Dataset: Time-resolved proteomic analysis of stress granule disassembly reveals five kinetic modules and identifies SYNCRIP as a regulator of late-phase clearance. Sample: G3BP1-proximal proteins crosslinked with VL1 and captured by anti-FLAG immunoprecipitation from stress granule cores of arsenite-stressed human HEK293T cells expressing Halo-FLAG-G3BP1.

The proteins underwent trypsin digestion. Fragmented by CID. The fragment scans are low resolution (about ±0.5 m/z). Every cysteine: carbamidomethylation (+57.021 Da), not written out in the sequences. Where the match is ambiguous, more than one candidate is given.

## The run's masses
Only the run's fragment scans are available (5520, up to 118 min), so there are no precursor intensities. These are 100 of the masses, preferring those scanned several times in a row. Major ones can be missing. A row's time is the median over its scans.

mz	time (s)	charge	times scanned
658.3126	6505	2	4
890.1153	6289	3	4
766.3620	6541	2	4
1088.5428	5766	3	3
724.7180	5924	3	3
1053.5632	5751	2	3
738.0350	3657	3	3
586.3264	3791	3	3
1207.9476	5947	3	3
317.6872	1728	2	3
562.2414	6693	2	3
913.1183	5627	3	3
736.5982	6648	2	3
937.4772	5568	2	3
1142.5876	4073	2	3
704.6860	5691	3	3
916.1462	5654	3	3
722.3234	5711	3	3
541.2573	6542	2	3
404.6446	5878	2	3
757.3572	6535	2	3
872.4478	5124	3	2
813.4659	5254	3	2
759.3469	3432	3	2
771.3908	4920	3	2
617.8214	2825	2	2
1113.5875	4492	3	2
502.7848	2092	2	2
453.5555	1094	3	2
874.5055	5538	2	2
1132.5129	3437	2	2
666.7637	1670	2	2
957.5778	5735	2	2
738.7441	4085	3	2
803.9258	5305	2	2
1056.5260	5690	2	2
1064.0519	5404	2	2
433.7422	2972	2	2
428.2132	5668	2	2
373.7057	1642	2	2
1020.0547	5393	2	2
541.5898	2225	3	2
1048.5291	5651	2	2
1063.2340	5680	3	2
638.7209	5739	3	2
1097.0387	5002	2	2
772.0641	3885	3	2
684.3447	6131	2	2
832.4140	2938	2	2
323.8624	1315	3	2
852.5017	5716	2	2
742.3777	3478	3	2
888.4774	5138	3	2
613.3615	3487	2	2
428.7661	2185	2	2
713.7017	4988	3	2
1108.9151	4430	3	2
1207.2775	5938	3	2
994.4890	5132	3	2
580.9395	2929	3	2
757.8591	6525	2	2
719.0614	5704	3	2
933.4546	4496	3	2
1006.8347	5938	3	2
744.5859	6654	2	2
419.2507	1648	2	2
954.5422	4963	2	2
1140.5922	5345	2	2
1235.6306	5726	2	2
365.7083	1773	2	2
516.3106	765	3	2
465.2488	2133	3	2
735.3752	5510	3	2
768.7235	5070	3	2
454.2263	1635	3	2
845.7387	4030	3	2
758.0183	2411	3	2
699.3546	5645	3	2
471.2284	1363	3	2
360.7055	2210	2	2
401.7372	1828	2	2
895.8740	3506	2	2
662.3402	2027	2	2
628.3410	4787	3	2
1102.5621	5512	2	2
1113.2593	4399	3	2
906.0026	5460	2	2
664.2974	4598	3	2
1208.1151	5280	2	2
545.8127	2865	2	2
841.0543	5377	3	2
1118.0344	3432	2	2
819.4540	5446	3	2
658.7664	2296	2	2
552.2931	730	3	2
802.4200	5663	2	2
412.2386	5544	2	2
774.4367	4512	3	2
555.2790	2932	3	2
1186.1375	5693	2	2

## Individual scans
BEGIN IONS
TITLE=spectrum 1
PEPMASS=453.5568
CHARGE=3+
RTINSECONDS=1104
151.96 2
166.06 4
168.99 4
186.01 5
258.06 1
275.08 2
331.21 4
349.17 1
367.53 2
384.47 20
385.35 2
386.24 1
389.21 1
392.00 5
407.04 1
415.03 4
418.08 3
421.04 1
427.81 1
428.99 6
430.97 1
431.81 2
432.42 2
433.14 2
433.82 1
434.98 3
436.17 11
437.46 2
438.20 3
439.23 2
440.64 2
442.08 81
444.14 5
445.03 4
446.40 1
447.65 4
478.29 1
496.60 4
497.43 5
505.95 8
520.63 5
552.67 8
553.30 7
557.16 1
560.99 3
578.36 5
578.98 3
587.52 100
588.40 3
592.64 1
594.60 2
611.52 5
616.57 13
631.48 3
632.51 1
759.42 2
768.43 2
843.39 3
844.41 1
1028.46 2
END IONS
Possible sequences:
1) GQYQDHAIDRR | near certain
Peak identities: b2-NH3 (168.99) | b2 (186.01) | y6++ (384.47) | y7++ (442.08) | y8++ or b9-H2O++ (505.95) | y9++ (587.52) | b9 (1028.46)

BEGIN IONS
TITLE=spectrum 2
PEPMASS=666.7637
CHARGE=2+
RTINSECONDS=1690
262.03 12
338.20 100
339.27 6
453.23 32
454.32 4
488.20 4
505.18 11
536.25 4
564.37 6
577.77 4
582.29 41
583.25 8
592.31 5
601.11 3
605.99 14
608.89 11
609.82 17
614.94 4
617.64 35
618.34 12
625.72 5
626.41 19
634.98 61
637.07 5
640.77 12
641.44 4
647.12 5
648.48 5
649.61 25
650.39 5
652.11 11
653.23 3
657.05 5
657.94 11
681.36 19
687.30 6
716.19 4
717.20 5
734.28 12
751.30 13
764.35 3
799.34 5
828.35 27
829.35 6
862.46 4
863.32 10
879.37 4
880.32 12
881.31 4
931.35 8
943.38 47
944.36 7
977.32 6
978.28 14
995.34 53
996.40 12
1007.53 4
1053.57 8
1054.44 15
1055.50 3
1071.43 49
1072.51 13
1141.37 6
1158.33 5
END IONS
Possible sequences:
1) NM[Oxidation]QDM[Oxidation]VEDYR | near certain
Peak identities: b2 (262.03) | y2 (338.20) | y3 (453.23) | y3 isotope (454.32) | b4-NH3 (488.20) | b4 (505.18) | y8++ (536.25) | y4 (582.29) | y4 isotope (583.25) | y9++ (609.82) | b5 (652.11) | b5 isotope (653.23) | prec-H2O++ (657.94) | y5 (681.36) | b6-NH3 (734.28) | b6 (751.30) | y6 (828.35) | y6 isotope (829.35) | b7-H2O (862.46) | b7-NH3 (863.32) | b7 (880.32) | b7 isotope (881.31) | y7 (943.38) | y7 isotope (944.36) | b8-H2O (977.32) | b8-NH3 (978.28) | b8 (995.34) | b8 isotope (996.40) | y8-NH3 (1054.44) | y8-NH3 isotope (1055.50) | y8 (1071.43) | y8 isotope (1072.51) | b9-NH3 (1141.37) | b9 (1158.33)

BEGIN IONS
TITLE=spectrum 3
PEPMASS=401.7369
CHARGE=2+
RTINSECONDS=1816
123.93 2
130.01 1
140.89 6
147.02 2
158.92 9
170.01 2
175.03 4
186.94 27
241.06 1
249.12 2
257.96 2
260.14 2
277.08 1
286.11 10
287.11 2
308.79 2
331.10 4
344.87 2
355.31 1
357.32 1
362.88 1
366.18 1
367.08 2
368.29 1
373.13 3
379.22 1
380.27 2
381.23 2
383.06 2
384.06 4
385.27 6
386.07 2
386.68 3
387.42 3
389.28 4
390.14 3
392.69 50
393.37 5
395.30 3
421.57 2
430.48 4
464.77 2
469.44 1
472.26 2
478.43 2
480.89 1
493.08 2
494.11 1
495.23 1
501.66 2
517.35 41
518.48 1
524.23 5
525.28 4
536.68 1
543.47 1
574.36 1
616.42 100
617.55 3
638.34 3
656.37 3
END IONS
Possible sequences:
1) GEVSVALK | near certain
Peak identities: a2 (158.92) | b2 (186.94) | y2 (260.14) | b3 (286.11) | y3 (331.10) | b4 (373.13) | prec-H2O++ (392.69) | y5 (517.35) | y5 isotope (518.48) | y6 (616.42) | y6 isotope (617.55) | b7-H2O (638.34) | b7 (656.37)

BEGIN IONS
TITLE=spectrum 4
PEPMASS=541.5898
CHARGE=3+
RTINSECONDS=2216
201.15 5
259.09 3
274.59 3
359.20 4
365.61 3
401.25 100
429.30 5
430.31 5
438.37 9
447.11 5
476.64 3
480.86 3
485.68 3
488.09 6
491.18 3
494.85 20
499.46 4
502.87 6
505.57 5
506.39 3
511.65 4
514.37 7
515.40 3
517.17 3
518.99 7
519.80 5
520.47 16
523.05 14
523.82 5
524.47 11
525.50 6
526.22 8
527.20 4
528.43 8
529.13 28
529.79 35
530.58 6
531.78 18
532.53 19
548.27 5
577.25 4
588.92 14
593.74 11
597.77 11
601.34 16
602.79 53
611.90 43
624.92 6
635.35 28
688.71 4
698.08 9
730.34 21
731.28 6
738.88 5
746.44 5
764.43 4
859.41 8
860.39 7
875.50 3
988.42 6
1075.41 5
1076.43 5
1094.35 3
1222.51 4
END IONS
Possible sequences:
1) KTEELEEESFPER | near certain
Peak identities: y3++ (201.15) | b3 (359.20) | b6++ (365.61) | y3 (401.25) | b7++ (430.31) | y7-H2O++ (438.37) | b8++ (494.85) | y8++ (511.65) | b9-H2O++ (529.13) | y4 (548.27) | b5 (601.34) | b10-H2O++ (602.79) | b10++ (611.90) | y5 (635.35) | b6 (730.34) | b6 isotope (731.28) | y6 (764.43) | b7 (859.41) | b8 (988.42) | b9 (1075.41) | b10 (1222.51)

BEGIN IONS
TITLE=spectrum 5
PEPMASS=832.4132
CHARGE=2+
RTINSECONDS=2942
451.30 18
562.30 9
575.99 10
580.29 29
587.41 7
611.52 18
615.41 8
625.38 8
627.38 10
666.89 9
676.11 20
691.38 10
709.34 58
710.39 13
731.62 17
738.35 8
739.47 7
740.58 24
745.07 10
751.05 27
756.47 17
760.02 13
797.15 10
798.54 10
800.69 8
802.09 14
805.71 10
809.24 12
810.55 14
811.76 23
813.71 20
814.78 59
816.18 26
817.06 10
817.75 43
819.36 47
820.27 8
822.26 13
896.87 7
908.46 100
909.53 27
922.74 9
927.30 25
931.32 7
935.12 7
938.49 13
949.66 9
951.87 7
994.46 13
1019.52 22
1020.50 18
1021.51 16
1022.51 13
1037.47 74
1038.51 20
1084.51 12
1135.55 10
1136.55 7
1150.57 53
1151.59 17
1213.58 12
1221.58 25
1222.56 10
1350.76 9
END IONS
Possible sequences:
1) ALEEALEAKEEFER | near certain
Peak identities: y3 (451.30) | y4-H2O (562.30) | y9++ (575.99) | y4 (580.29) | y10++ (611.52) | b6 (627.38) | y5 (709.34) | y5 isotope (710.39) | b7-H2O (738.35) | y12++ (740.58) | b7 (756.47) | y13++ (797.15) | y7 (908.46) | y7 isotope (909.53) | b9-NH3 (938.49) | y8-H2O (1019.52) | y8 (1037.47) | y8 isotope (1038.51) | b10 (1084.51) | y9 (1150.57) | y9 isotope (1151.59) | b11 (1213.58) | y10 (1221.58) | y10 isotope (1222.56) | y11 (1350.76)

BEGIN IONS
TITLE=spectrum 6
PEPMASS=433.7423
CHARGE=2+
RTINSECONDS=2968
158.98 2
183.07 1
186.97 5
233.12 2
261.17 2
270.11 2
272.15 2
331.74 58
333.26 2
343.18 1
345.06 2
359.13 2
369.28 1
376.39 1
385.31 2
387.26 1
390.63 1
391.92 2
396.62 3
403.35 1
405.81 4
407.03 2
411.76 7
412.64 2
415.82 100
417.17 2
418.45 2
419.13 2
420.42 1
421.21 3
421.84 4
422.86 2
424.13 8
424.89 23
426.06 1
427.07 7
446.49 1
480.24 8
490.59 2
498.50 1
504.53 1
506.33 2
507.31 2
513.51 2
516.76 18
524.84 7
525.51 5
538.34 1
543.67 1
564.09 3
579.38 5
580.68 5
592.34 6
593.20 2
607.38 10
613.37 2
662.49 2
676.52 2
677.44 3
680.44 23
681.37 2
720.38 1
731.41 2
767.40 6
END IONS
Possible sequences:
1) VSTVFWK | near certain
Peak identities: b2 (186.97) | y5-H2O++ (331.74) | prec-H2O++ (424.89) | y3 (480.24) | a5 (506.33) | y4 (579.38) | y5-H2O (662.49) | y5 (680.44) | y5 isotope (681.37) | y6 (767.40)

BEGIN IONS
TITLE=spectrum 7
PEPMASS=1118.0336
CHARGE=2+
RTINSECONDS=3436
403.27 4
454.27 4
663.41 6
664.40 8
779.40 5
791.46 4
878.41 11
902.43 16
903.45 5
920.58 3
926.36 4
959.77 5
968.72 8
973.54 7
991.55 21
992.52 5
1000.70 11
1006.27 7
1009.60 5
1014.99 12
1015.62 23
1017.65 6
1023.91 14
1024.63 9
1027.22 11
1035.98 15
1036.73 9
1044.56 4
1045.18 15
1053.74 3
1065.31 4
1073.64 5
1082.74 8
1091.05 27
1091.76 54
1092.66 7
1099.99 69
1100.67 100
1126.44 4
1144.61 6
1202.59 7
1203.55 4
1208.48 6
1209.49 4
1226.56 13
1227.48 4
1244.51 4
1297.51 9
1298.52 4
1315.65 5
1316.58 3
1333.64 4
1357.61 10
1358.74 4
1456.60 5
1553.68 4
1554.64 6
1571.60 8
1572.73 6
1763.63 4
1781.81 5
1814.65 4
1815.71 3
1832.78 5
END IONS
Possible sequences:
1) LGEHNIDVLEGNEQFINAAK + an aluminium ion in place of three protons (+23.958 Da) (site open) | very likely
Peak identities: y4 (403.27) | y6 (663.41) | b6 (664.40) | b7 (779.40) | y7 (791.46) | b8 (878.41) | y8-H2O (902.43) | y8 (920.58) | y17++ (968.72) | b9-H2O (973.54) | b9 (991.55) | b9 isotope (992.52) | y18-H2O++ (1023.91) | b19-H2O++ (1035.98) | b19++ (1045.18) | y10-H2O (1073.64) | y10 (1091.76) | y10 isotope (1092.66) | b10-H2O (1126.44) | b10 (1144.61) | y11-H2O (1226.56) | y11 (1244.51) | b12-H2O (1297.51) | b12 (1315.65) | b12 isotope (1316.58) | y12 (1357.61) | y12 isotope (1358.74) | y13 (1456.60) | y14-H2O (1553.68) | y14 (1571.60) | y16-NH3 (1781.81) | b16 (1832.78)

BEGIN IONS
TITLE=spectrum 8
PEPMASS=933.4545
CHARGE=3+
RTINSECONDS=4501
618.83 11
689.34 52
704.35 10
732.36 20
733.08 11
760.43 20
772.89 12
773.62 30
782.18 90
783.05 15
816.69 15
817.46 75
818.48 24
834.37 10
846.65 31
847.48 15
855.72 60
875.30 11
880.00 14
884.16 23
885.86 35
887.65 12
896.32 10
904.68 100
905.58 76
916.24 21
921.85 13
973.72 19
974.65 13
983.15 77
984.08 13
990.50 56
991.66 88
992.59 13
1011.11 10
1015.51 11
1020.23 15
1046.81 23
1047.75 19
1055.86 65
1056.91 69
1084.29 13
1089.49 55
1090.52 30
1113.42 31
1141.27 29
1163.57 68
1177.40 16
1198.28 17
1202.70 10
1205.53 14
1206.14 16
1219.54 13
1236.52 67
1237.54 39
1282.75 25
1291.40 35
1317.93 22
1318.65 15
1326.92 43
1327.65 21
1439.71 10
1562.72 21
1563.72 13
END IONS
Possible sequences:
1) SGPFGQIFRPDNFVFGQSGAGNNWAK | near certain
Peak identities: y12++ (618.83) | y6 (689.34) | b13++ (732.36) | y7 (760.43) | b14-H2O++ (772.89) | b14++ (782.18) | y8 (817.46) | y8 isotope (818.48) | b8 (834.37) | b15++ (855.72) | b16++ (884.16) | y25+++ or y17++ (904.68) | y18++ (983.15) | b9 (990.50) | b18++ (991.66) | b19-H2O++ (1011.11) | b19++ (1020.23) | b20++ (1055.86) | y19++ (1056.91) | b21++ (1084.29) | y11 (1089.49) | y11 isotope (1090.52) | y20++ (1113.42) | b22++ (1141.27) | y21++ (1177.40) | b23++ (1198.28) | b11 (1202.70) | y22++ (1205.53) | y12-NH3 (1219.54) | y12 (1236.52) | y12 isotope (1237.54) | b24++ (1291.40) | b25++ (1326.92) | y24++ (1327.65) | b14 (1562.72) | b14 isotope (1563.72)

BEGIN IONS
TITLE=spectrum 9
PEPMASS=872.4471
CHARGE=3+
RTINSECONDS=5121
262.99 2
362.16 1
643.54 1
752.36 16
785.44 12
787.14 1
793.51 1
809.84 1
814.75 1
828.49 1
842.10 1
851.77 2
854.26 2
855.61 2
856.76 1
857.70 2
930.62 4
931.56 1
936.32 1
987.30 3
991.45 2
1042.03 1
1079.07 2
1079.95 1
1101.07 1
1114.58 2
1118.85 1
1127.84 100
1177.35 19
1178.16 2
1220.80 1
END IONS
Possible sequences:
1) VYVPALIFGQLLTSSNYDDDEKK | very likely
Peak identities: b14++ or y20+++ (752.36) | y21+++ (785.44) | y16++ (930.62) | y17++ (987.30) | y20++ (1127.84) | y21++ (1177.35)

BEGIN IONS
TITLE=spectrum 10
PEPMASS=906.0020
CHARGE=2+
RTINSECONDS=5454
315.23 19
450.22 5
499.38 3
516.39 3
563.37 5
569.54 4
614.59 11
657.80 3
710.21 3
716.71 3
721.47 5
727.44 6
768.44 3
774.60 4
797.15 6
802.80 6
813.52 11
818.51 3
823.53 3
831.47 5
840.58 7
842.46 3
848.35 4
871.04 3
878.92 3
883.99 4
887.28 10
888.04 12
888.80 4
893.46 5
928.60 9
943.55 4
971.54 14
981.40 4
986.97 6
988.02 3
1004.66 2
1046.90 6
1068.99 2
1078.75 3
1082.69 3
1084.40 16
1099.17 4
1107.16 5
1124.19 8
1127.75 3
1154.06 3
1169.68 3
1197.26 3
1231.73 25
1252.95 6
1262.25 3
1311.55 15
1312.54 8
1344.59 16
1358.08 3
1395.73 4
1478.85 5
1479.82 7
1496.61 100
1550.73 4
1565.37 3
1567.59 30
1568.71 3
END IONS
Possible sequences:
1) NAPAIIFIDELDAIAPK | near certain
Peak identities: y3 (315.23) | b5-NH3 (450.22) | y5 (499.38) | b6-NH3 (563.37) | y6 (614.59) | y15++ (813.52) | b8-NH3 (823.53) | b8 (840.58) | y9 (971.54) | y10 or b10 (1084.40) | a11 (1169.68) | y11 (1231.73) | y12 (1344.59) | b14-H2O (1478.85) | b14-NH3 (1479.82) | b14 (1496.61) | b15-NH3 (1550.73) | b15 (1567.59) | b15 isotope (1568.71)

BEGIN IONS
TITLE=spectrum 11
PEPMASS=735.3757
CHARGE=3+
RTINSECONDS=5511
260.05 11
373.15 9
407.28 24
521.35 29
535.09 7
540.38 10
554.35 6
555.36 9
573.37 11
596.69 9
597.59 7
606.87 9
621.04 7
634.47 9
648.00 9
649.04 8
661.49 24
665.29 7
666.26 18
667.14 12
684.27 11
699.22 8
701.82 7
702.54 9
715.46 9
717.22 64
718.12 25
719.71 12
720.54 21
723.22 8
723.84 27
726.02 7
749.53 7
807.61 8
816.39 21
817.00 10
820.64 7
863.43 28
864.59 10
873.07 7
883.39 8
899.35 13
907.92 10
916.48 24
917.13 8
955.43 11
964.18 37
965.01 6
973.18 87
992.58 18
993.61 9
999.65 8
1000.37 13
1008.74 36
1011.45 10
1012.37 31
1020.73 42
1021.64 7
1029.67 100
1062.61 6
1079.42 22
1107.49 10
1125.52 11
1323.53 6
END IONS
Possible sequences:
1) STAISLFYELSENDLNFIK | near certain
Peak identities: b3 or y2 (260.05) | b4 (373.15) | y3 (407.28) | y4 (521.35) | y9++ (540.38) | b10-H2O++ (554.35) | b6-H2O (555.36) | b6 (573.37) | y10++ (596.69) | b11++ (606.87) | y5 (634.47) | y11++ (661.49) | b7 (720.54) | y6 (749.53) | y13-H2O++ (807.61) | y13++ (816.39) | y7 (863.43) | y7 isotope (864.59) | y14++ (873.07) | b8 (883.39) | b16++ (899.35) | y15++ (916.48) | b17-H2O++ or y16-H2O++ (964.18) | y16++ or b17++ (973.18) | y8 (992.58) | y8 isotope (993.61) | y17-H2O++ (999.65) | y17++ (1008.74) | b9 (1012.37) | b18-H2O++ (1020.73) | b18++ (1029.67) | y9-NH3 (1062.61) | y9 (1079.42) | b10-H2O (1107.49) | b10 (1125.52) | b12-H2O (1323.53)

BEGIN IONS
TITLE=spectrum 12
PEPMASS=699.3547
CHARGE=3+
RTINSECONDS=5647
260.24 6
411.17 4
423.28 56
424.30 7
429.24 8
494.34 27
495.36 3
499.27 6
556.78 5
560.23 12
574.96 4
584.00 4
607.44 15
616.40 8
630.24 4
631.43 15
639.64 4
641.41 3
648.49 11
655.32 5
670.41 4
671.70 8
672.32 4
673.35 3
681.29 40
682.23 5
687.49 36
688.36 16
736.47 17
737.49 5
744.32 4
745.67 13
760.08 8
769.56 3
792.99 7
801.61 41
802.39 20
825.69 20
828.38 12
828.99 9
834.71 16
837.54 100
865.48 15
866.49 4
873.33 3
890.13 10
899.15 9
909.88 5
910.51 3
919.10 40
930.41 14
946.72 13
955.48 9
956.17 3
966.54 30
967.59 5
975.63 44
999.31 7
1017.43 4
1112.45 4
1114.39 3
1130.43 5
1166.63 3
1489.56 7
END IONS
Possible sequences:
1) ADLEMQIESLTEELAYLK | near certain
Peak identities: y2 (260.24) | b4-H2O (411.17) | y3 (423.28) | y3 isotope (424.30) | b4 (429.24) | y4 (494.34) | y4 isotope (495.36) | b10-H2O++ (556.78) | b5 (560.23) | y10-H2O++ (574.96) | y10++ (584.00) | y5 (607.44) | b11++ (616.40) | y11++ (648.49) | b6-H2O (670.41) | b12++ (681.29) | y6 (736.47) | y6 isotope (737.49) | b13++ (745.67) | y13-H2O++ (760.08) | b14-H2O++ (792.99) | b7 or b14++ (801.61) | y14-H2O++ (825.69) | b15-H2O++ (828.38) | y14++ (834.71) | b15++ (837.54) | y7 (865.48) | y7 isotope (866.49) | y15-H2O++ (890.13) | y15++ (899.15) | b16++ (919.10) | b8 (930.41) | y16-H2O++ (946.72) | y16++ (955.48) | y8 (966.54) | y8 isotope (967.59) | b17++ (975.63) | b9 (1017.43) | b10 (1130.43) | y10 (1166.63) | b13 (1489.56)

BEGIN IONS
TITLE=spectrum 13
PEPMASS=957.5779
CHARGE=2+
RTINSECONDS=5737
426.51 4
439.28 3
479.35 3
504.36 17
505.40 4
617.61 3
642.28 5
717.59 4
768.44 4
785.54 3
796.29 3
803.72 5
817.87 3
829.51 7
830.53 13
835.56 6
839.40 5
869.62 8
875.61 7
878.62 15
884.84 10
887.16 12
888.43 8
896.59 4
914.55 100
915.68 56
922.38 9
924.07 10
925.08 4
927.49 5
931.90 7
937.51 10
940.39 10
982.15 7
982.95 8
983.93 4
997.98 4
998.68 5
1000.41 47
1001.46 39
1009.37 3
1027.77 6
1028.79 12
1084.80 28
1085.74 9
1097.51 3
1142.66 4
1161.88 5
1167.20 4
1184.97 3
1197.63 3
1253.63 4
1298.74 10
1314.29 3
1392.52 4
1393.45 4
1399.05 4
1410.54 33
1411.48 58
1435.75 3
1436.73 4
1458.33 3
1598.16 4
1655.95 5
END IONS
Possible sequences:
1) AFAVVASALGIPSLLPFLK | near certain
Peak identities: y4 (504.36) | y4 isotope (505.40) | b9 (830.53) | b10-H2O (869.62) | y8-H2O (896.59) | y8 (914.55) | y8 isotope (915.68) | y18++ (922.38) | b11 (1000.41) | y9 (1027.77) | y10 (1084.80) | y10 isotope (1085.74) | b12 (1097.51) | y11 (1197.63) | b15 (1410.54)

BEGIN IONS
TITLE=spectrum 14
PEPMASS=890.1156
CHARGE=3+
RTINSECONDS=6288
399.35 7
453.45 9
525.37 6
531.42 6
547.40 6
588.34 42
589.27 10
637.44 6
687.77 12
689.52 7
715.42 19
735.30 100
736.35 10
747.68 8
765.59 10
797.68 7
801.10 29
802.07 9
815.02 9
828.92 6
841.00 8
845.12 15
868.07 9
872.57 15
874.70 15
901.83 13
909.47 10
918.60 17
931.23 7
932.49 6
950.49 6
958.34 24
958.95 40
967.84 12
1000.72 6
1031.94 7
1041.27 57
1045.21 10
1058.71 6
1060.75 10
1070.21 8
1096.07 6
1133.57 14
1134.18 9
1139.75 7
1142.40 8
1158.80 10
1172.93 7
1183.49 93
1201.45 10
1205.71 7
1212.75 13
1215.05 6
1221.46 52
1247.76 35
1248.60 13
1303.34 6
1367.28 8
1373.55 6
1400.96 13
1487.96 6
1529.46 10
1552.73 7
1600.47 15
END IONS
Possible sequences:
1) NLPQYVSNELLEEAFSVFGQVER | near certain
Peak identities: b4 (453.45) | y4 (531.42) | y5 (588.34) | y5 isotope (589.27) | b6 (715.42) | y6 (735.30) | y6 isotope (736.35) | b13++ (765.59) | b14++ (801.10) | y15-H2O++ (868.07) | b15++ (874.70) | b17-H2O++ (958.95) | b17++ (967.84) | b18-H2O++ (1031.94) | b18++ (1041.27) | b19-H2O++ (1060.75) | b20++ (1133.57) | y10 (1139.75) | b10 (1158.80) | y20++ (1172.93) | b21++ (1183.49) | y21++ (1221.46) | b22++ (1247.76) | b12 (1400.96)

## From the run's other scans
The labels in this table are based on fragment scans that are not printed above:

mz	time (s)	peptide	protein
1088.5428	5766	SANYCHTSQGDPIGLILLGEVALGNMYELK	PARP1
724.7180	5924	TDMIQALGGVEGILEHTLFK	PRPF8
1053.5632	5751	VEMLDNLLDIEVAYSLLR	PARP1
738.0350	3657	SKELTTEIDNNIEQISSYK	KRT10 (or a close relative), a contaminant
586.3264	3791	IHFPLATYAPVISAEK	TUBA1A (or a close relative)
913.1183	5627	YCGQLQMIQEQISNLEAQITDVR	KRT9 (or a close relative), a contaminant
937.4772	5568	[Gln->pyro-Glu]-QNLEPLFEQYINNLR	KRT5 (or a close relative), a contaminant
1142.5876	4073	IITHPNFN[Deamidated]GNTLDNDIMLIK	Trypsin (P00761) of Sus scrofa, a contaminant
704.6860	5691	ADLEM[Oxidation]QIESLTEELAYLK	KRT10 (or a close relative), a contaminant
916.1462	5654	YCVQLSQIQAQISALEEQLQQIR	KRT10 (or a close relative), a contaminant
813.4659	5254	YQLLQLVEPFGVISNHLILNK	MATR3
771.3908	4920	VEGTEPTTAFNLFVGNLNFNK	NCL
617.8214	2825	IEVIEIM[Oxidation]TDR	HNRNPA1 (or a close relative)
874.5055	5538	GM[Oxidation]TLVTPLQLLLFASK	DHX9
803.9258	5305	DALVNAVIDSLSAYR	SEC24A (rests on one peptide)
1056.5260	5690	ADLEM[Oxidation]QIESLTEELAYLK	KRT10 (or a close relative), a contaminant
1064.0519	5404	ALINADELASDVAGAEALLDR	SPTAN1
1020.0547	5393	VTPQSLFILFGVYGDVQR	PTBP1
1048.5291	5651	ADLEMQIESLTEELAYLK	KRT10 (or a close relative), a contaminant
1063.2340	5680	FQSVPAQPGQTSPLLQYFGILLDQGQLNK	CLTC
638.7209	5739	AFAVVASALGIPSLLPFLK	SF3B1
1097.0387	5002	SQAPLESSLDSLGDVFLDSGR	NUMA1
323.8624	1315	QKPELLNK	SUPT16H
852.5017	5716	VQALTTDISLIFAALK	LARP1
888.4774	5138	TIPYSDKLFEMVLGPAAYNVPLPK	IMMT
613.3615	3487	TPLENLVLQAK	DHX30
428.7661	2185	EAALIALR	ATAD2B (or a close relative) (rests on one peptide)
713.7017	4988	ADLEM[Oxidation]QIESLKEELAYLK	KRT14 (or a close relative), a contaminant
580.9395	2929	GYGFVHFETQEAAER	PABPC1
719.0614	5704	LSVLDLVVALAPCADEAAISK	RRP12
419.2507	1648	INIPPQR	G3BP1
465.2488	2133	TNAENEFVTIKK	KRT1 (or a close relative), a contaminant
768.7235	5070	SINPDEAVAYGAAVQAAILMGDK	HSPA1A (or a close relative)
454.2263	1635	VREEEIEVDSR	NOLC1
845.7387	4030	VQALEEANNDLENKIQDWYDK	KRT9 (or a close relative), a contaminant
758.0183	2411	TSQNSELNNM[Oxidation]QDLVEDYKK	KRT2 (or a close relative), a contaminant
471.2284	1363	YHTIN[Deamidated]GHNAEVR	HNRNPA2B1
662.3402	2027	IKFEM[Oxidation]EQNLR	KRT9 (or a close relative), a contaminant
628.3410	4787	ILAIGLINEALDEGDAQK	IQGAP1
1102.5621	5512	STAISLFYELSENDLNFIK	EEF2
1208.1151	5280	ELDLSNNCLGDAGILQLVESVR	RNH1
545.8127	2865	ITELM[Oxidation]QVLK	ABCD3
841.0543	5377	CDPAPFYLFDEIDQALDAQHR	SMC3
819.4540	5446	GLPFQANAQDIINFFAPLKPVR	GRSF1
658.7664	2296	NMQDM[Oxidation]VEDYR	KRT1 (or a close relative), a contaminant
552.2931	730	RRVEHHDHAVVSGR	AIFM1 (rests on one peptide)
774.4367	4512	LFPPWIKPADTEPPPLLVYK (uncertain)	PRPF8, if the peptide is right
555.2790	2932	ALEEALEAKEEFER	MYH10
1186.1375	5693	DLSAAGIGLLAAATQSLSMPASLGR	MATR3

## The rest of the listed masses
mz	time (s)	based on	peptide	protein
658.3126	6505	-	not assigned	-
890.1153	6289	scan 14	NLPQYVSNELLEEAFSVFGQVER	NONO
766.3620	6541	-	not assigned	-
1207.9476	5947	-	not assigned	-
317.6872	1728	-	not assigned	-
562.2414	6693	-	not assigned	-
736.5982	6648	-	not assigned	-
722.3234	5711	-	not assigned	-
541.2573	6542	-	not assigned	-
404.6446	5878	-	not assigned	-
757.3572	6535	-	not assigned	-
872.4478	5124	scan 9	VYVPALIFGQLLTSSNYDDDEKK	TOP2B
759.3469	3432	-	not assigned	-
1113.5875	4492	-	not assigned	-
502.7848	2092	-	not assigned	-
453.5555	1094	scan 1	GQYQDHAIDRR	SAFB2
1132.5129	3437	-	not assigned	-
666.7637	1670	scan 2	NM[Oxidation]QDM[Oxidation]VEDYR	KRT1 (or a close relative), a contaminant
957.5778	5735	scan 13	AFAVVASALGIPSLLPFLK	SF3B1
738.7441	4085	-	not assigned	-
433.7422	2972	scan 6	VSTVFWK	EIF3A
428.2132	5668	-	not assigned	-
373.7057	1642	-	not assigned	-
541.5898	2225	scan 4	KTEELEEESFPER	THRAP3
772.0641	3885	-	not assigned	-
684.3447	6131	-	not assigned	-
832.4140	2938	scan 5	ALEEALEAKEEFER	MYH10
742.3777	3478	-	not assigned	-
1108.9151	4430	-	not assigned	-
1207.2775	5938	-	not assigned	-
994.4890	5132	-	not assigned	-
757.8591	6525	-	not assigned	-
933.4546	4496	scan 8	SGPFGQIFRPDNFVFGQSGAGNNWAK	TUBB (or a close relative)
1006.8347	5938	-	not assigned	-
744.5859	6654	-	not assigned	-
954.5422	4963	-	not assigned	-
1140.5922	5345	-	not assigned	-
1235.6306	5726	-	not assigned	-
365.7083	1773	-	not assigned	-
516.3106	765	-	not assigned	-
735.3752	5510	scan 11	STAISLFYELSENDLNFIK	EEF2
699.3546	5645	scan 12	ADLEMQIESLTEELAYLK	KRT10 (or a close relative), a contaminant
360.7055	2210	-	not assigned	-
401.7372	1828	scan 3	GEVSVALK	EDC4
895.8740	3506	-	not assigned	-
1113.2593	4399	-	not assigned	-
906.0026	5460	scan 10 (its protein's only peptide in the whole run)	NAPAIIFIDELDAIAPK	VCP (rests on one peptide)
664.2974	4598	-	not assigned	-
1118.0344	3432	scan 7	LGEHNIDVLEGNEQFINAAK with an aluminium ion in place of three protons (+23.958 Da) (unlocalised)	Trypsin (P00761) of Sus scrofa, a contaminant
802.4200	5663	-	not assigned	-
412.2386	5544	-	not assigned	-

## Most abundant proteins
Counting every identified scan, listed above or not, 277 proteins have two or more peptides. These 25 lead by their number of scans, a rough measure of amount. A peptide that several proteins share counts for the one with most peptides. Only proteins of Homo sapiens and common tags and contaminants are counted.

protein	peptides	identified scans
Myosin-10 (MYH10, P35580)	87	122
Myosin-9 (MYH9, P35579)	72	105
Clathrin heavy chain 1 (CLTC, Q00610)	70	96
Keratin, type II cytoskeletal 1 (KRT1, P04264), a common contaminant	42	74
Poly [ADP-ribose] polymerase 1 (PARP1, P09874)	45	72
Keratin, type I cytoskeletal 10 (KRT10, P13645), a common contaminant	37	70
Filamin-A (FLNA, P21333)	62	64
Spectrin alpha chain, non-erythrocytic 1 (SPTAN1, Q13813)	54	59
ATP-dependent RNA helicase DHX30 (DHX30, Q7L2E3)	51	59
U5 small nuclear ribonucleoprotein 200 kDa helicase (SNRNP200, O75643)	51	59
Keratin, type I cytoskeletal 9 (KRT9, P35527), a common contaminant	27	59
DNA-dependent protein kinase catalytic subunit (PRKDC, P78527)	55	58
Alpha-actinin-4 (ACTN4, O43707)	44	56
ATP-dependent RNA helicase A (DHX9, Q08211)	37	55
Pre-mRNA-processing-splicing factor 8 (PRPF8, Q6P2Q9)	44	50
Matrin-3 (MATR3, P43243)	32	48
Ras GTPase-activating protein-binding protein 1 (G3BP1, Q13283)	20	48
Spectrin beta chain, non-erythrocytic 1 (SPTBN1, Q01082)	44	47
Trypsin (P00761, Sus scrofa), a common contaminant	12	44
Heterogeneous nuclear ribonucleoprotein U (HNRNPU, Q00839)	25	43
Vimentin (VIM, P08670)	28	41
Keratin, type II cytoskeletal 2 epidermal (KRT2, P35908), a common contaminant	25	37
Splicing factor 3B subunit 1 (SF3B1, O75533)	28	36
Fatty acid synthase (FASN, P49327)	32	32
Ras GTPase-activating-like protein IQGAP1 (IQGAP1, P46940)	30	32